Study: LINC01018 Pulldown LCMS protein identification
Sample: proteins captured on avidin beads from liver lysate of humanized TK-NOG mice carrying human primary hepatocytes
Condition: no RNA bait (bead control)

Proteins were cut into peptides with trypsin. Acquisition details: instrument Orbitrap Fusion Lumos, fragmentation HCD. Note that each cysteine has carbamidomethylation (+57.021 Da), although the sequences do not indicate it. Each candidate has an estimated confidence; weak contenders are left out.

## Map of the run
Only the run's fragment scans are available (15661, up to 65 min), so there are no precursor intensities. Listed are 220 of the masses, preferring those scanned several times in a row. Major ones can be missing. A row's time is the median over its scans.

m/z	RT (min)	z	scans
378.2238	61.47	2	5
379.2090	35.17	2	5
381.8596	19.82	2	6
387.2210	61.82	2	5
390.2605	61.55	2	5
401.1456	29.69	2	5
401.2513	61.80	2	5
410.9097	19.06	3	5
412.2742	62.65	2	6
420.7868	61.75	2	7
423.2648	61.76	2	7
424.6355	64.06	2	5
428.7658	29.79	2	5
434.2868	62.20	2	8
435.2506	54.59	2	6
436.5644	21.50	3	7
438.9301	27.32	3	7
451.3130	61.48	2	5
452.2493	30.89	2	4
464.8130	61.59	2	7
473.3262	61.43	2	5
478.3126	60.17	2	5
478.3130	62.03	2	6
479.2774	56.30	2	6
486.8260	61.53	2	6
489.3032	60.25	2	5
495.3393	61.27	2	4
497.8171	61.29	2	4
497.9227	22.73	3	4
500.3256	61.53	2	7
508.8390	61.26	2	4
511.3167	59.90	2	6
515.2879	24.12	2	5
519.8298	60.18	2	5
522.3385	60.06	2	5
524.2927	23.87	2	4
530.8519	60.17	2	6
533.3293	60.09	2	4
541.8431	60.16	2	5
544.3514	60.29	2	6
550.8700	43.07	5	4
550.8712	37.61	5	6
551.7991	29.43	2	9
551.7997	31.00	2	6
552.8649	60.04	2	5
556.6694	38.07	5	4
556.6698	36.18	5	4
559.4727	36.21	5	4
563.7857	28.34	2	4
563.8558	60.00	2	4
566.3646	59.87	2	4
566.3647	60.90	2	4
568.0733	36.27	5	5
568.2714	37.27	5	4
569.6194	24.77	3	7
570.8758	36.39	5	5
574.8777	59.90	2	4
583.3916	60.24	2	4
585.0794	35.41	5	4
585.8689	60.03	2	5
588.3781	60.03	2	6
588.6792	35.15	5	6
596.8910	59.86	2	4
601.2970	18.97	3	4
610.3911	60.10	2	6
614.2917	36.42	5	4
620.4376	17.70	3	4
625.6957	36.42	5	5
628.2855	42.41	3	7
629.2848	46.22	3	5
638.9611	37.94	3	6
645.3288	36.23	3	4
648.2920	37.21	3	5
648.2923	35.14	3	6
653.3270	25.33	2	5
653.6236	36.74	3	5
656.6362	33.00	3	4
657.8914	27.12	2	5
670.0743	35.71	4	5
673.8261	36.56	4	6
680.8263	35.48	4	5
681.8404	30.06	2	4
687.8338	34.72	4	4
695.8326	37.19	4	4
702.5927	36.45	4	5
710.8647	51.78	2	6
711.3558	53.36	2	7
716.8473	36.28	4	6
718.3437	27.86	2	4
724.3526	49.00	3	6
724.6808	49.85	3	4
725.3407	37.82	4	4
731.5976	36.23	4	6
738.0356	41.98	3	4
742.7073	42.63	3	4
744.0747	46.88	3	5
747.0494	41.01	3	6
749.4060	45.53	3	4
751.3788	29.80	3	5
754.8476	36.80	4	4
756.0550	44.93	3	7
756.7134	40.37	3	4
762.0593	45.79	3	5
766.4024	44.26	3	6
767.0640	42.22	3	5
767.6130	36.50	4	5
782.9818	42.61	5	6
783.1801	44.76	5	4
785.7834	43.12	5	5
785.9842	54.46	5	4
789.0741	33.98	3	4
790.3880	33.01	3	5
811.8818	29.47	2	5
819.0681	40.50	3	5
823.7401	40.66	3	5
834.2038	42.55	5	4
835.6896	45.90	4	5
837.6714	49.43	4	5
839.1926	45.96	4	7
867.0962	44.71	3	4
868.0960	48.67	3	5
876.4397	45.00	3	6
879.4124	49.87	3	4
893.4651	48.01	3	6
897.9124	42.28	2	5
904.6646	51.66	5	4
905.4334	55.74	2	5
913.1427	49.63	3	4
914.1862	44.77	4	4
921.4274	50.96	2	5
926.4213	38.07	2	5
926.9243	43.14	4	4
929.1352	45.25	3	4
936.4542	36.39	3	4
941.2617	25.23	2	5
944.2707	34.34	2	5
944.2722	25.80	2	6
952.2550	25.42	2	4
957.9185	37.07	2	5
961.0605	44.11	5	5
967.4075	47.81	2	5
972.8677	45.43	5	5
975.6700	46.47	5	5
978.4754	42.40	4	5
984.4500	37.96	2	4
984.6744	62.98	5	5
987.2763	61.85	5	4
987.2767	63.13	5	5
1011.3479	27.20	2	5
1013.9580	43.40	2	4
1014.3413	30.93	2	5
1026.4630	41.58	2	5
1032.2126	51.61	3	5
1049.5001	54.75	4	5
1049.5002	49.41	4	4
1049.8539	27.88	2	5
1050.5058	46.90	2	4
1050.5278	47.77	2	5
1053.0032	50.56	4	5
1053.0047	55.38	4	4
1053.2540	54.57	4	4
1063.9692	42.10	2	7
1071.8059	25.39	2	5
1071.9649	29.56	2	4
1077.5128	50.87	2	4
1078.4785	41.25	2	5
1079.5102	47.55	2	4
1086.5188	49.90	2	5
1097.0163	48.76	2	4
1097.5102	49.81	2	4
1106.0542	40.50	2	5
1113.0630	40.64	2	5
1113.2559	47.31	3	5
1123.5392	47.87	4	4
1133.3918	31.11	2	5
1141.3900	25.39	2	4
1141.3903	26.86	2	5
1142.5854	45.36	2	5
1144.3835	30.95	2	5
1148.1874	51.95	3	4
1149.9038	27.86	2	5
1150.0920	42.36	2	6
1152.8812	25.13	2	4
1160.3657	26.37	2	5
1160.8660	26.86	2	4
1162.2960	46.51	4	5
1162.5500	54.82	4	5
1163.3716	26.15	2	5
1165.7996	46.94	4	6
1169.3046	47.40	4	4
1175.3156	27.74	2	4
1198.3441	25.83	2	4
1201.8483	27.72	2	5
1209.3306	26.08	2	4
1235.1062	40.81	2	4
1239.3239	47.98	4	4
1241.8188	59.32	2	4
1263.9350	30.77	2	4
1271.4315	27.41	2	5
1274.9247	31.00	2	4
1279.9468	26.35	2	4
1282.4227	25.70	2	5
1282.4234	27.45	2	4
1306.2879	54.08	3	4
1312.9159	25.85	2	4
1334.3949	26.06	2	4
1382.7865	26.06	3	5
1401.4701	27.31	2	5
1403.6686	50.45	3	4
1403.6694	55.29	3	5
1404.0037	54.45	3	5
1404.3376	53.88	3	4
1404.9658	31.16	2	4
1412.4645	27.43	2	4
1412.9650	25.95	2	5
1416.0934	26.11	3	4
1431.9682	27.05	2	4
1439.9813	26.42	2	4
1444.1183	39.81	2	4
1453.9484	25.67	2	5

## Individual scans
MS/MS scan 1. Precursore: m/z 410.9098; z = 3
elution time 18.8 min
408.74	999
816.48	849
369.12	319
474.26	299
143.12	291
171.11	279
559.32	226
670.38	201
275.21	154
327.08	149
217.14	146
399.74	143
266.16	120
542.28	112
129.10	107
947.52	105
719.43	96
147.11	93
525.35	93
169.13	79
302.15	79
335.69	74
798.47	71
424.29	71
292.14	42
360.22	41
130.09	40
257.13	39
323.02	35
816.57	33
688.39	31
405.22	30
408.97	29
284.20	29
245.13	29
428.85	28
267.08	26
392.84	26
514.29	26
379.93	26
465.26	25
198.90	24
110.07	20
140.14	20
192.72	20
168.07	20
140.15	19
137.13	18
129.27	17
Annotated peaks: 147.11 y1 +K | 275.21 y2 +K | 525.35 y4 +IH | 719.43 y6 +GH | 360.22 y6++ | 816.48 y7 +P | 408.74 y7++ | 947.52 y8 +M | 474.26 y8++ | 559.32 y10++ +GI | 171.11 b2 +IG | 284.20 b3 +I | 129.10 y1-H2O | 130.09 y1-NH3 | 143.12 a2 | 217.14 int IM-CO | 245.13 int IM | 266.16 int HK | 292.14 int PGH | 302.15 int GIM | 405.22 int PGHI | 542.28 int PGHIH | 670.38 int PGHIHK | 110.07 immonium H
First choice: IGIMPGHIHKK
Certainty: 0.99

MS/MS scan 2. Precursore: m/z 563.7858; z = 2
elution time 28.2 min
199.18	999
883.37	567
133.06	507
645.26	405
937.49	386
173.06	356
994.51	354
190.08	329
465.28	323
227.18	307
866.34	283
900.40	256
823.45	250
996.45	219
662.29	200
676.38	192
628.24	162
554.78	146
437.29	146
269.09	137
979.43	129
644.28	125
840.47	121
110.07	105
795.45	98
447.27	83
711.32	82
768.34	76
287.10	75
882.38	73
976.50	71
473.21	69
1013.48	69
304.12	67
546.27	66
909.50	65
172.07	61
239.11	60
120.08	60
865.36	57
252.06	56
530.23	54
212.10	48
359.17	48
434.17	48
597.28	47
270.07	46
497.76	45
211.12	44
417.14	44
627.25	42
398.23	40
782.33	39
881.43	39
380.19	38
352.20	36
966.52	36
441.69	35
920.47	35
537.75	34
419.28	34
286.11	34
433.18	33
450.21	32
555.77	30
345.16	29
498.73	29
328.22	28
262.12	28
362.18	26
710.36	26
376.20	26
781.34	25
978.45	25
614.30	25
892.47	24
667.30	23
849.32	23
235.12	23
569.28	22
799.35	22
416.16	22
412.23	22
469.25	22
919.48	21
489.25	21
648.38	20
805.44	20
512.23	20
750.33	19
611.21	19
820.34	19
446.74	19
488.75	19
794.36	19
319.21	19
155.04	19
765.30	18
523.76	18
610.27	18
Annotated peaks: 133.06 y1 +N | 190.08 y2 +G | 304.12 y3 +N | 662.29 y6 +PNF | 799.35 y7 +H | 900.40 y8 +T | 1013.48 y9 +I | 227.18 b2 +II | 328.22 b3 +T | 465.28 b4 +H | 676.38 b6 +PN | 823.45 b7 +F | 412.23 b7++ | 937.49 b8 +N | 469.25 b8++ | 994.51 b9 +G | 497.76 b9++ | 172.07 y2-H2O | 173.06 y2-NH3 | 286.11 y3-H2O | 287.10 y3-NH3 | 433.18 y4-H2O | 434.17 y4-NH3 | 645.26 y6-NH3 | 782.33 y7-NH3 | 882.38 y8-H2O | 883.37 y8-NH3 | 441.69 y8-H2O++ | 996.45 y9-NH3 | 498.73 y9-NH3++ | 447.27 b4-H2O | 805.44 b7-H2O | 919.48 b8-H2O | 920.47 b8-NH3 | 976.50 b9-H2O | 488.75 b9-H2O++ | 489.25 b9-NH3++ | 199.18 a2 | 437.29 a4 | 648.38 a6 | 795.45 a7 | 909.50 a8 | 966.52 a9 | 554.78 precursor-H2O++ | 211.12 int TH-CO | 212.10 int PN | 235.12 int HP | 239.11 int TH | 262.12 int NF | 352.20 int ITH | 359.17 int PNF | 450.21 int THPN | 473.21 int PNFN | 530.23 int PNFNG | 110.07 immonium H | 120.08 immonium F
First choice: IITHPNFNGN
Certainty: 0.99

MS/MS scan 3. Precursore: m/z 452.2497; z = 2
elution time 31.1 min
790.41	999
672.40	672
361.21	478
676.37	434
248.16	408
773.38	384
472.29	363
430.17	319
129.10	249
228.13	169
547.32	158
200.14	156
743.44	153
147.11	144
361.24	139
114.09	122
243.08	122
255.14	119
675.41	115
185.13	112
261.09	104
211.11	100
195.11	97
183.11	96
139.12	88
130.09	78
Annotated peaks: 147.11 y1 +K | 248.16 y2 +T | 361.24 y3 +L | 547.32 y4 +W | 676.37 y5 +E | 790.41 y6 +N | 228.13 b2 +IN | 129.10 y1-H2O | 130.09 y1-NH3 | 773.38 y6-NH3 | 211.11 b2-NH3 | 200.14 a2 | 430.17 int NEW
First choice: INEWLTK
Certainty: 0.99

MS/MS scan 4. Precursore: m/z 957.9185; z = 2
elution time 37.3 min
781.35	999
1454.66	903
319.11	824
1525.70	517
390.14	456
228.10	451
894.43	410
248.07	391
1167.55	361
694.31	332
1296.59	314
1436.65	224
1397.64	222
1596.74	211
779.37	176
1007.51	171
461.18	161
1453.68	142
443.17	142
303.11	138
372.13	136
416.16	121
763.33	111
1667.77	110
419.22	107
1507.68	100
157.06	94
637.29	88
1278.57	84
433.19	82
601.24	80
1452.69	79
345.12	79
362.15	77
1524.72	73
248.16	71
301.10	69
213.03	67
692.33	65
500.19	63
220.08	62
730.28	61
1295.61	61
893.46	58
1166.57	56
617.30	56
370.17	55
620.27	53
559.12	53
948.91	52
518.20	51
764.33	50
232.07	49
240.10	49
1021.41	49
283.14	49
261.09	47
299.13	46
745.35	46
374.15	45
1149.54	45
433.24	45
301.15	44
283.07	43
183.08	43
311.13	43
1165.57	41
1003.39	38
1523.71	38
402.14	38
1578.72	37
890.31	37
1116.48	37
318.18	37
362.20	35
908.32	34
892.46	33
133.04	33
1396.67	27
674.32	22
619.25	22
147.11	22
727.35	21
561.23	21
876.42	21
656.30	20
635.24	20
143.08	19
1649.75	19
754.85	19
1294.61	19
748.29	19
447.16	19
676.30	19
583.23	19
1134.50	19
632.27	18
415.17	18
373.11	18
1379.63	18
Annotated peaks: 147.11 y1 +K | 248.16 y2 +T | 362.20 y3 +N | 419.22 y4 +G | 637.29 y5 +W(diox) | 694.31 y6 +G | 781.35 y7 +S | 894.43 y8 +I | 1007.51 y9 +L | 1167.55 y10 +C | 1296.59 y11 +E | 1397.64 y12 +T | 1454.66 y13 +G | 1525.70 y14 +A | 1596.74 y15 +A | 1667.77 y16 +A | 248.07 b2 +SC | 319.11 b3 +A | 390.14 b4 +A | 461.18 b5 +A | 518.20 b6 +G | 619.25 b7 +T | 748.29 b8 +E | 908.32 b9 +C | 1021.41 b10 +L | 1134.50 b11 +I | 620.27 y5-NH3 | 676.30 y6-H2O | 763.33 y7-H2O | 764.33 y7-NH3 | 876.42 y8-H2O | 1149.54 y10-H2O | 1379.63 y12-H2O | 1436.65 y13-H2O | 1507.68 y14-H2O | 1578.72 y15-H2O | 1649.75 y16-H2O | 301.10 b3-H2O | 372.13 b4-H2O | 443.17 b5-H2O | 500.19 b6-H2O | 601.24 b7-H2O | 730.28 b8-H2O | 890.31 b9-H2O | 1003.39 b10-H2O | 1116.48 b11-H2O | 220.08 a2 | 362.15 a4 | 433.19 a5 | 948.91 precursor-H2O++ | 143.08 int AA | 232.07 int CA | 301.15 int AAGT | 303.11 int CAA | 374.15 int CAAA | 447.16 int GW(diox)GN | 133.04 immonium C(cam)
First choice: SCAAAGTECLISGW(diox)GNTK
Certainty: 0.90

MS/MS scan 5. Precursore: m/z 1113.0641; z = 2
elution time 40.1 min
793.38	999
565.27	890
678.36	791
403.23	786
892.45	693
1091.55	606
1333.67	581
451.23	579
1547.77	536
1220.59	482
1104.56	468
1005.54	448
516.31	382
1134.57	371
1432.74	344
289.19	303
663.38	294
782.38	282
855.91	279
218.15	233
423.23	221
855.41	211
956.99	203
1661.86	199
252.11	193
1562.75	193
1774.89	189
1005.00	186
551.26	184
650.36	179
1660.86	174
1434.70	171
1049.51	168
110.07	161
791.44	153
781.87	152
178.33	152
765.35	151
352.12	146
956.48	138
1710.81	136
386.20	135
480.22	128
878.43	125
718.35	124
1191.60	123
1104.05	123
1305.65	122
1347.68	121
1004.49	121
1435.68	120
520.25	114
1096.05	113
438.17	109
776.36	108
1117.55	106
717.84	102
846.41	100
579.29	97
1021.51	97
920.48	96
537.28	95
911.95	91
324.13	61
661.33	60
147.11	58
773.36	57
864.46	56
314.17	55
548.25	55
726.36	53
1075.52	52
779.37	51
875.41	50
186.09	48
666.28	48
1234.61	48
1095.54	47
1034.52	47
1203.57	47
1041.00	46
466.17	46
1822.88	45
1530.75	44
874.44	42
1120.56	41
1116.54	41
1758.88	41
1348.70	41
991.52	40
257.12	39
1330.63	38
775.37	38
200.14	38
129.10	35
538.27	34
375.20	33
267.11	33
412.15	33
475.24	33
Annotated peaks: 147.11 y1 +K | 218.15 y2 +A | 289.19 y3 +A | 403.23 y4 +N | 516.31 y5 +I | 663.38 y6 +F | 791.44 y7 +Q | 920.48 y8 +E | 1034.52 y9 +N | 1091.55 y10 +G | 1220.59 y11 +E | 1333.67 y12 +L | 1432.74 y13 +V | 551.26 b5 | 793.38 b7 +IE | 892.45 b8 +V | 1005.54 b9 +L | 1134.57 b10 +E | 1191.60 b11 +G | 1305.65 b12 +N | 717.84 b13++ +E | 1562.75 b14 +Q | 781.87 b14++ | 855.41 b15++ +F | 1822.88 b16 +I | 911.95 b16++ | 1004.49 b18++ +NA | 129.10 y1-H2O | 200.14 y2-H2O | 386.20 y4-NH3 | 1203.57 y11-NH3 | 775.37 b7-H2O | 776.36 b7-NH3 | 874.44 b8-H2O | 1117.55 b10-NH3 | 773.36 b14-NH3++ | 846.41 b15-H2O++ | 864.46 a8 | 1104.05 precursor-H2O++ | 1104.56 precursor-NH3++ | 186.09 int NA | 252.11 int HN | 257.12 int NAA | 267.11 int EH | 324.13 int GEH | 375.20 int FIN | 438.17 int GEHN | 110.07 immonium H | 718.35 b13++ 13C | 782.38 b14++ 13C | 855.91 b15++ 13C | 1005.00 b18++ 13C
First choice: LGEHNIEVLEGNEQFINAAK
Certainty: 0.99

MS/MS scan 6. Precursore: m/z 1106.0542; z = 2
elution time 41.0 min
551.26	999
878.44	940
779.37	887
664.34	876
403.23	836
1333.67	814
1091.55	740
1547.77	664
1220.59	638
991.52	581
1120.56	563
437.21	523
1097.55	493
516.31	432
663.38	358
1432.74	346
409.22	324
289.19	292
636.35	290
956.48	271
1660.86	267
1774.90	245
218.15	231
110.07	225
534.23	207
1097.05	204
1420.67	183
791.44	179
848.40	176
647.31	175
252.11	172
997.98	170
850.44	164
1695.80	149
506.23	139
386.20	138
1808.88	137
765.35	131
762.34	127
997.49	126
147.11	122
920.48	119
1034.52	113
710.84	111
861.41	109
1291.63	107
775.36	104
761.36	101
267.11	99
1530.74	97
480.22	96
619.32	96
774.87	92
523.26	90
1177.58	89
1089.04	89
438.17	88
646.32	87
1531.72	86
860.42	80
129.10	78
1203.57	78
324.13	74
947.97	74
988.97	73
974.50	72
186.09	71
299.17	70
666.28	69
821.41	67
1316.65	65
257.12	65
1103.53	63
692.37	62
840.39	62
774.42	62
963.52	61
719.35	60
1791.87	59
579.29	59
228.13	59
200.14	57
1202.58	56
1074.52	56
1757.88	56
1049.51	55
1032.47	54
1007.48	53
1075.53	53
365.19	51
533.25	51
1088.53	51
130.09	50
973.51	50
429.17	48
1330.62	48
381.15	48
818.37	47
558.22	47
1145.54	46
Annotated peaks: 147.11 y1 +K | 218.15 y2 +A | 289.19 y3 +A | 403.23 y4 +N | 516.31 y5 +I | 663.38 y6 +F | 791.44 y7 +Q | 920.48 y8 +E | 1034.52 y9 +N | 1091.55 y10 +G | 1220.59 y11 +E | 1333.67 y12 +L | 1432.74 y13 +V | 1547.77 y14 +D | 1660.86 y15 +I | 1774.90 y16 +N | 956.48 y17++ +H | 1049.51 y19++ +GE | 437.21 b4 | 551.26 b5 +N | 664.34 b6 +I | 779.37 b7 +D | 878.44 b8 +V | 991.52 b9 +L | 1120.56 b10 +E | 1177.58 b11 +G | 1291.63 b12 +N | 1420.67 b13 +E | 710.84 b13++ | 774.87 b14++ +Q | 1695.80 b15 +F | 848.40 b15++ | 1808.88 b16 +I | 997.49 b18++ +NA | 129.10 y1-H2O | 130.09 y1-NH3 | 200.14 y2-H2O | 386.20 y4-NH3 | 774.42 y7-NH3 | 1074.52 y10-NH3 | 1202.58 y11-H2O | 1203.57 y11-NH3 | 1316.65 y12-NH3 | 1757.88 y16-NH3 | 947.97 y17-NH3++ | 533.25 b5-H2O | 534.23 b5-NH3 | 647.31 b6-NH3 | 761.36 b7-H2O | 762.34 b7-NH3 | 860.42 b8-H2O | 861.41 b8-NH3 | 973.51 b9-H2O | 1103.53 b10-NH3 | 1791.87 b16-NH3 | 988.97 b18-NH3++ | 409.22 a4 | 523.26 a5 | 636.35 a6 | 850.44 a8 | 963.52 a9 | 1097.05 precursor-H2O++ | 1097.55 precursor-NH3++ | 186.09 int NA | 228.13 int NI | 252.11 int HN | 257.12 int NAA | 267.11 int EH | 299.17 int INA | 324.13 int GEH | 365.19 int HNI | 381.15 int EHN | 429.17 int GNEQ | 438.17 int GEHN | 480.22 int HNID | 110.07 immonium H | 775.36 b14++ 13C | 997.98 b18++ 13C
First choice: LGEHNIDVLEGNEQFINAAK
Certainty: 0.99

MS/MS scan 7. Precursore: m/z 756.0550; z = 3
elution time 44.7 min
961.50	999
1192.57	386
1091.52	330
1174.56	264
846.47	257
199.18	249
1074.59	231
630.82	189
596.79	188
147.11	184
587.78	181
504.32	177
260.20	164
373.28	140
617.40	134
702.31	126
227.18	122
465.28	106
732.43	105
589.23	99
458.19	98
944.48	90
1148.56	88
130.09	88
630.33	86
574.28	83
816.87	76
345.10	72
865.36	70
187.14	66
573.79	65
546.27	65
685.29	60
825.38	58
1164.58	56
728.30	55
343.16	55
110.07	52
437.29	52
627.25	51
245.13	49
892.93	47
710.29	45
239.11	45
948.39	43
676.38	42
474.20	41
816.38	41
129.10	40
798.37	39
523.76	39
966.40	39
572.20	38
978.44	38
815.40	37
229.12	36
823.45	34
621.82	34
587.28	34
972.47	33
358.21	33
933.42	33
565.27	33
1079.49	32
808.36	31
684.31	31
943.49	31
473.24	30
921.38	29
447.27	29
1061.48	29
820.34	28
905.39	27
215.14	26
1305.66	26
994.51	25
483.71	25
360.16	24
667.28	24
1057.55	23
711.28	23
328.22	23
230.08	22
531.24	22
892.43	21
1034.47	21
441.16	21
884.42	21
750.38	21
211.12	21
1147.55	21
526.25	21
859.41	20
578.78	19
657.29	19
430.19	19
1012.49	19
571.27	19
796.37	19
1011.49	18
Against scan 2, the neutral mass is about 1139.59 Da heavier. Recurring here: scan 2's b2, b3, b4, b6, b7 and b9.
Annotated peaks: 147.11 y1 +K | 260.20 y2 +I | 373.28 y3 +L | 187.14 y3++ | 504.32 y4 +M | 617.40 y5 +I | 732.43 y6 +D | 846.47 y7 +N | 961.50 y8 +D | 1074.59 y9 +L | 227.18 b2 +II | 328.22 b3 +T | 465.28 b4 +H | 676.38 b6 +PN | 823.45 b7 +F | 994.51 b9 +NG | 1091.52 b10 +N(-nh3) | 546.27 b10++ | 1192.57 b11 +T | 596.79 b11++ | 1305.66 b12 +L | 825.38 b15++ +DND | 129.10 y1-H2O | 130.09 y1-NH3 | 943.49 y8-H2O | 944.48 y8-NH3 | 1057.55 y9-NH3 | 892.43 y16-H2O++ | 892.93 y16-NH3++ | 1011.49 y18-H2O++ | 447.27 b4-H2O | 1174.56 b11-H2O | 587.78 b11-H2O++ | 816.38 b15-H2O++ | 816.87 b15-NH3++ | 199.18 a2 | 437.29 a4 | 1164.58 a11 | 750.38 precursor-NH3+++ | 211.12 int TH-CO | 215.14 int IT | 229.12 int LD | 230.08 int DN | 239.11 int TH | 245.13 int IM | 343.16 int LDN | 345.10 int DND | 358.21 int IML | 360.16 int DIM | 458.19 int LDND | 473.24 int DIML | 474.20 int NDIM | 627.25 int PNFNGN(-nh3) | 110.07 immonium H
First choice: IITHPNFNGN(-nh3)TLDNDIMLIK
Certainty: 0.65
Could also be: IITHPNFN(-nh3)GNTLDNDIMLIK (prob. 0.05)

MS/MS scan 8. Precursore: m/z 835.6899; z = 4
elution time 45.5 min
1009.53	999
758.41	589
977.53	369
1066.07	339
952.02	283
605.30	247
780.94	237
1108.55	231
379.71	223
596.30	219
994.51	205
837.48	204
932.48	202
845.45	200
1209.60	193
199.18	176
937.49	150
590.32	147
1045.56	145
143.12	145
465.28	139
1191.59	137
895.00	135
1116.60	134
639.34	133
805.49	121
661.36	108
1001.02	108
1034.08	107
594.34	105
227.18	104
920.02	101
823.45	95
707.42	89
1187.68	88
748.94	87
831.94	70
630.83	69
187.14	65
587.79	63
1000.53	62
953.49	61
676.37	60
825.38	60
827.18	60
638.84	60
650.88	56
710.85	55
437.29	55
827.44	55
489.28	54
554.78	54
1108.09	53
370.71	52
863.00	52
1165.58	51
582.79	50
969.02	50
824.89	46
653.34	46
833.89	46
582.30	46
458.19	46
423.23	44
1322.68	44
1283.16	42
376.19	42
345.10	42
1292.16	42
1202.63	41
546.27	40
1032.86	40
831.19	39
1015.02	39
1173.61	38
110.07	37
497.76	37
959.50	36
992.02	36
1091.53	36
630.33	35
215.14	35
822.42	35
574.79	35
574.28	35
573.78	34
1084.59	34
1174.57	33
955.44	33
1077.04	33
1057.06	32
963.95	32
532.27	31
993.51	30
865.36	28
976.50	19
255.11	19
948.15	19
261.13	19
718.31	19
Compared with scan 2, the neutral mass is about 2213.17 Da heavier. Shared peaks include scan 2's b2, b4, b6, b7, b8, b9 and b9++.
Annotated peaks: 376.19 y3 +NSR | 489.28 y4 +L | 590.32 y5 +T | 661.36 y6 +A | 758.41 y7 +P | 379.71 y7++ | 845.45 y8 +S | 423.23 y8++ | 932.48 y9 +S | 1045.56 y10 +L | 1187.68 y11 +K(me) | 594.34 y11++ | 650.88 y12++ +I | 707.42 y13++ +L | 780.94 y14++ +M(ox) | 837.48 y15++ +I | 895.00 y16++ +D | 952.02 y17++ +N | 1009.53 y18++ +D | 1066.07 y19++ +L | 1116.60 y20++ +T | 1173.61 y21++ +N | 227.18 b2 +II | 465.28 b4 +TH | 676.37 b6 +PN | 823.45 b7 +F | 937.49 b8 +N | 994.51 b9 +G | 497.76 b9++ | 1108.55 b10 +N | 554.78 b10++ | 1209.60 b11 +T | 605.30 b11++ | 1322.68 b12 +L | 833.89 b15++ +DND | 963.95 b17++ +IM(ox) | 1077.04 b19++ +LI | 370.71 y7-H2O++ | 827.44 y8-H2O | 748.94 y14-CH4SO++ | 805.49 y15-CH4SO++ | 863.00 y16-CH4SO++ | 920.02 y17-CH4SO++ | 977.53 y18-CH4SO++ | 1000.53 y18-H2O++ | 1001.02 y18-NH3++ | 1034.08 y19-CH4SO++ | 1057.06 y19-H2O++ | 1084.59 y20-CH4SO++ | 1108.09 y20-NH3++ | 976.50 b9-H2O | 1091.53 b10-NH3 | 546.27 b10-NH3++ | 1191.59 b11-H2O | 596.30 b11-H2O++ | 710.85 b13-NH3++ | 824.89 b15-H2O++ | 825.38 b15-NH3++ | 955.44 b17-NH3++ | 1283.16 b23-NH3++ | 199.18 a2 | 437.29 a4 | 831.19 precursor-H2O++++ | 187.14 int IT-CO | 215.14 int IT | 261.13 int IM(ox) | 345.10 int DND | 458.19 int LDND | 110.07 immonium H
First choice: IITHPNFNGNTLDNDIM(ox)LIK(me)LSSPATLNSR
Certainty: 0.90

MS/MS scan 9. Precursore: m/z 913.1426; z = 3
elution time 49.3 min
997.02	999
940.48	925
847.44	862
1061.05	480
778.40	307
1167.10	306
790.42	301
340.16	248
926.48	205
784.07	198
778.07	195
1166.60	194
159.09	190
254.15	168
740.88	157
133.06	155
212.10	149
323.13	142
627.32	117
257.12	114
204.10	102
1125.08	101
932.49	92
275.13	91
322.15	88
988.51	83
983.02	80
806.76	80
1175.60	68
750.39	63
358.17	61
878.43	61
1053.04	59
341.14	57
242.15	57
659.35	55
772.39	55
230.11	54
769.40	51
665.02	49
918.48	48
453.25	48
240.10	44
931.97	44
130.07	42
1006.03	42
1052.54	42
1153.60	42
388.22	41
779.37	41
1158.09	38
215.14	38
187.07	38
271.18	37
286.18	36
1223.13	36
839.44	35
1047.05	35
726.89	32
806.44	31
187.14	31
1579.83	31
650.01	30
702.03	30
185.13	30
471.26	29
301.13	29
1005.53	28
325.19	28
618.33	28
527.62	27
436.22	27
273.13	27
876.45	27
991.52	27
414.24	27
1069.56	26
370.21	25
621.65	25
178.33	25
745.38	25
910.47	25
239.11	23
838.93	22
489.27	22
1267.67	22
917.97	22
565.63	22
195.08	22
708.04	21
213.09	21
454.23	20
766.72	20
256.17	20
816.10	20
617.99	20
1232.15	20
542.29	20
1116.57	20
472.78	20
Annotated peaks: 133.06 y1 +N | 204.10 y2 +A | 275.13 y3 +A | 388.22 y4 +I | 489.27 y5 +T | 745.38 y7 +QQ | 271.18 b2 +NK(me2) | 472.78 b8++ | 659.35 b11++ +VCN | 740.88 b12++ +Y | 1579.83 b13 +V | 790.42 b13++ | 847.44 b14++ +N | 940.48 b15++ +W | 997.02 b16++ +I | 1061.05 b17++ +Q | 1125.08 b18++ +Q | 1175.60 b19++ +T | 1232.15 b20++ +I | 1267.67 b21++ +A | 187.07 y2-NH3 | 257.12 y3-H2O | 370.21 y4-H2O | 471.26 y5-H2O | 254.15 b2-NH3 | 838.93 b14-NH3++ | 931.97 b15-NH3++ | 988.51 b16-NH3++ | 1052.54 b17-NH3++ | 1116.57 b18-NH3++ | 1166.60 b19-H2O++ | 1167.10 b19-NH3++ | 1223.13 b20-H2O++ | 185.13 int IA | 187.14 int TI-CO | 212.10 int QT-H2O | 215.14 int TI | 230.11 int QT | 242.15 int IQ | 256.17 int IAA | 273.13 int NW-CO | 286.18 int TIA | 301.13 int NW | 340.16 int QQT-H2O | 358.17 int QQT | 414.24 int QTIA | 159.09 immonium W | 839.44 b14-NH3++ 13C | 1053.04 b17-NH3++ 13C
First choice: NK(me2)PGVYTK(me2)VCNYVNWIQQTIAAN
Certainty: 0.85

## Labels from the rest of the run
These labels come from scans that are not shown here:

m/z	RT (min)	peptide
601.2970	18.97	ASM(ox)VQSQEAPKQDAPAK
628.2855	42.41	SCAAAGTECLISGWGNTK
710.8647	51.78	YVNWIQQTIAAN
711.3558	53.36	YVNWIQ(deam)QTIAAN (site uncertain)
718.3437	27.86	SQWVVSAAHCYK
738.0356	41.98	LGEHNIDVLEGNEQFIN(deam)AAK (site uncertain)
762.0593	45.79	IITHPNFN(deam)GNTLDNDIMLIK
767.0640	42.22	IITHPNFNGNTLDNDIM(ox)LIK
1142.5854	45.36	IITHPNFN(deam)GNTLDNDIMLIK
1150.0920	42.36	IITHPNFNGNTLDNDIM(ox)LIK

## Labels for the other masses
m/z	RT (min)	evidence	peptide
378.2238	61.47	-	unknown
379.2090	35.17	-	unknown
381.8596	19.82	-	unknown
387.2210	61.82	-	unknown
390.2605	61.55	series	probably a PEG-type polymer or detergent, one of a series 44.026 Da apart in neutral mass
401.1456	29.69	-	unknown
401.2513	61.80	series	probably a PEG-type polymer or detergent, one of a series 44.026 Da apart in neutral mass
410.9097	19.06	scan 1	IGIMPGHIHKK
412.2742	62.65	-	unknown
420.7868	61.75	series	probably a PEG-type polymer or detergent, one of a series 44.026 Da apart in neutral mass
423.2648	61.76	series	probably a PEG-type polymer or detergent, one of a series 44.026 Da apart in neutral mass
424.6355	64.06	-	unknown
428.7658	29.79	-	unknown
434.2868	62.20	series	probably a PEG-type polymer or detergent, one of a series 44.026 Da apart in neutral mass
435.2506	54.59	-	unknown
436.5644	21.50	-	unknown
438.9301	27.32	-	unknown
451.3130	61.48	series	probably a PEG-type polymer or detergent, one of a series 44.026 Da apart in neutral mass
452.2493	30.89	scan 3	INEWLTK
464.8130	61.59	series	probably a PEG-type polymer or detergent, one of a series 44.026 Da apart in neutral mass
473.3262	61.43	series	probably a PEG-type polymer or detergent, one of a series 44.026 Da apart in neutral mass
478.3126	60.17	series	probably a PEG-type polymer or detergent, one of a series 44.026 Da apart in neutral mass
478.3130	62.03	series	probably a PEG-type polymer or detergent, one of a series 44.026 Da apart in neutral mass
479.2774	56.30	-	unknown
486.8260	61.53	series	probably a PEG-type polymer or detergent, one of a series 44.026 Da apart in neutral mass
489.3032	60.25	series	probably a PEG-type polymer or detergent, one of a series 44.026 Da apart in neutral mass
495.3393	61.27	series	probably a PEG-type polymer or detergent, one of a series 44.026 Da apart in neutral mass
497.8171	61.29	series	probably a PEG-type polymer or detergent, one of a series 44.026 Da apart in neutral mass
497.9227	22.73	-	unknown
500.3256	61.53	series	probably a PEG-type polymer or detergent, one of a series 44.026 Da apart in neutral mass
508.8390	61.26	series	probably a PEG-type polymer or detergent, one of a series 44.026 Da apart in neutral mass
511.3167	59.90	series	probably a PEG-type polymer or detergent, one of a series 44.026 Da apart in neutral mass
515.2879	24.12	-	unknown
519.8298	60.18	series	probably a PEG-type polymer or detergent, one of a series 44.026 Da apart in neutral mass
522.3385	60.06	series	probably a PEG-type polymer or detergent, one of a series 44.026 Da apart in neutral mass
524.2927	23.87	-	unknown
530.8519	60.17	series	probably a PEG-type polymer or detergent, one of a series 44.026 Da apart in neutral mass
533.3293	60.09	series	probably a PEG-type polymer or detergent, one of a series 44.026 Da apart in neutral mass
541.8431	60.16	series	probably a PEG-type polymer or detergent, one of a series 44.026 Da apart in neutral mass
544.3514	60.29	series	probably a PEG-type polymer or detergent, one of a series 44.026 Da apart in neutral mass
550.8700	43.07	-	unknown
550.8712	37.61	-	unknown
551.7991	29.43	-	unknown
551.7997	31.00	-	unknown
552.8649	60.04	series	probably a PEG-type polymer or detergent, one of a series 44.026 Da apart in neutral mass
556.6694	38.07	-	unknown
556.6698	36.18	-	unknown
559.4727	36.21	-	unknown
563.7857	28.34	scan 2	IITHPNFNGN
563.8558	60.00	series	probably a PEG-type polymer or detergent, one of a series 44.026 Da apart in neutral mass
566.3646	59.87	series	probably a PEG-type polymer or detergent, one of a series 44.026 Da apart in neutral mass
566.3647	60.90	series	probably a PEG-type polymer or detergent, one of a series 44.026 Da apart in neutral mass
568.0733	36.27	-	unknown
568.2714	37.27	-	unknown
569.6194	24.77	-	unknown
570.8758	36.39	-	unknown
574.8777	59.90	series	probably a PEG-type polymer or detergent, one of a series 44.026 Da apart in neutral mass
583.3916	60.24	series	probably a PEG-type polymer or detergent, one of a series 44.026 Da apart in neutral mass
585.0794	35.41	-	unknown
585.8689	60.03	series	probably a PEG-type polymer or detergent, one of a series 44.026 Da apart in neutral mass
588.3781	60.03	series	probably a PEG-type polymer or detergent, one of a series 44.026 Da apart in neutral mass
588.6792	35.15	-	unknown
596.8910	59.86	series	probably a PEG-type polymer or detergent, one of a series 44.026 Da apart in neutral mass
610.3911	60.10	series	probably a PEG-type polymer or detergent, one of a series 44.026 Da apart in neutral mass
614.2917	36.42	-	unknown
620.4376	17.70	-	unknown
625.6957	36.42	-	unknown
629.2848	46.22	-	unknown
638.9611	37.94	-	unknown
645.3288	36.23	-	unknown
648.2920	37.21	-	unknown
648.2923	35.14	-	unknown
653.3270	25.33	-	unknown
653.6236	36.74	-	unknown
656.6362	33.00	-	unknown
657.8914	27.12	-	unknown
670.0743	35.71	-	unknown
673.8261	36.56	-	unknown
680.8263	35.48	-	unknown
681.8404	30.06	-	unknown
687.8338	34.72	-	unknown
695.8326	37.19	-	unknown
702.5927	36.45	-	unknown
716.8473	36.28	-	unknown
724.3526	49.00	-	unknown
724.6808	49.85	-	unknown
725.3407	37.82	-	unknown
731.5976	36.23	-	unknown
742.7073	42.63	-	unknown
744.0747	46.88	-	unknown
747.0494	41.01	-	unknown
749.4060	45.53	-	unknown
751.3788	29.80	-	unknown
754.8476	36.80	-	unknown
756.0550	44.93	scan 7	IITHPNFNGN(-nh3)TLDNDIMLIK (uncertain)
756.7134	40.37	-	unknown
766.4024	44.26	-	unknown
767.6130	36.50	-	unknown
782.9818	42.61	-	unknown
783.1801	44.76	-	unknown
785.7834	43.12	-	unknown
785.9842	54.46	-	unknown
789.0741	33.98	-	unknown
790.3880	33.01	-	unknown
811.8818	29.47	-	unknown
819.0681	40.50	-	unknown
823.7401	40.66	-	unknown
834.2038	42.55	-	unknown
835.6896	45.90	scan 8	IITHPNFNGNTLDNDIM(ox)LIK(me)LSSPATLNSR
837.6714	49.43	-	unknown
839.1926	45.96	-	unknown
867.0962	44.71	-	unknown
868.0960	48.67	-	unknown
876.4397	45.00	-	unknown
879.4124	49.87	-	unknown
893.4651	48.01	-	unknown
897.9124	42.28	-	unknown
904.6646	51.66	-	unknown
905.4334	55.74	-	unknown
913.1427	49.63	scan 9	NK(me2)PGVYTK(me2)VCNYVNWIQQTIAAN
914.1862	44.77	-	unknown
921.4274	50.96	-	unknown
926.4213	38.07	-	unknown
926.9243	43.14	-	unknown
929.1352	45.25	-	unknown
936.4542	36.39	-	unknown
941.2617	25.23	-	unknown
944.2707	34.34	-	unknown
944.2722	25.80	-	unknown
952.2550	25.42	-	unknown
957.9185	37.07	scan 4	SCAAAGTECLISGW(diox)GNTK
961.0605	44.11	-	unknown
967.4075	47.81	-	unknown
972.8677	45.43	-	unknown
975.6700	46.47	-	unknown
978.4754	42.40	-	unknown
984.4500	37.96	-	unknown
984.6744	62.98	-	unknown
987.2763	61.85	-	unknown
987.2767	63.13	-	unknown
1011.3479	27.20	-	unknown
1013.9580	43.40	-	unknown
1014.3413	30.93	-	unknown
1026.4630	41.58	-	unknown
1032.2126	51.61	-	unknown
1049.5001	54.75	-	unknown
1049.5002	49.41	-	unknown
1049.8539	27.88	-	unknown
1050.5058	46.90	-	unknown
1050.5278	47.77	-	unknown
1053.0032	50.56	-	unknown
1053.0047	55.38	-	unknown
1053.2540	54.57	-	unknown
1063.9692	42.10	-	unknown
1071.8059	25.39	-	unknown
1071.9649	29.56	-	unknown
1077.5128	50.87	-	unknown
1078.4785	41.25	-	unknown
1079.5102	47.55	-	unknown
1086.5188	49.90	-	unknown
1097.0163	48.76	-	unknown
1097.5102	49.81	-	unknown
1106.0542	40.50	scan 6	LGEHNIDVLEGNEQFINAAK
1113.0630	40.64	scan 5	LGEHNIEVLEGNEQFINAAK
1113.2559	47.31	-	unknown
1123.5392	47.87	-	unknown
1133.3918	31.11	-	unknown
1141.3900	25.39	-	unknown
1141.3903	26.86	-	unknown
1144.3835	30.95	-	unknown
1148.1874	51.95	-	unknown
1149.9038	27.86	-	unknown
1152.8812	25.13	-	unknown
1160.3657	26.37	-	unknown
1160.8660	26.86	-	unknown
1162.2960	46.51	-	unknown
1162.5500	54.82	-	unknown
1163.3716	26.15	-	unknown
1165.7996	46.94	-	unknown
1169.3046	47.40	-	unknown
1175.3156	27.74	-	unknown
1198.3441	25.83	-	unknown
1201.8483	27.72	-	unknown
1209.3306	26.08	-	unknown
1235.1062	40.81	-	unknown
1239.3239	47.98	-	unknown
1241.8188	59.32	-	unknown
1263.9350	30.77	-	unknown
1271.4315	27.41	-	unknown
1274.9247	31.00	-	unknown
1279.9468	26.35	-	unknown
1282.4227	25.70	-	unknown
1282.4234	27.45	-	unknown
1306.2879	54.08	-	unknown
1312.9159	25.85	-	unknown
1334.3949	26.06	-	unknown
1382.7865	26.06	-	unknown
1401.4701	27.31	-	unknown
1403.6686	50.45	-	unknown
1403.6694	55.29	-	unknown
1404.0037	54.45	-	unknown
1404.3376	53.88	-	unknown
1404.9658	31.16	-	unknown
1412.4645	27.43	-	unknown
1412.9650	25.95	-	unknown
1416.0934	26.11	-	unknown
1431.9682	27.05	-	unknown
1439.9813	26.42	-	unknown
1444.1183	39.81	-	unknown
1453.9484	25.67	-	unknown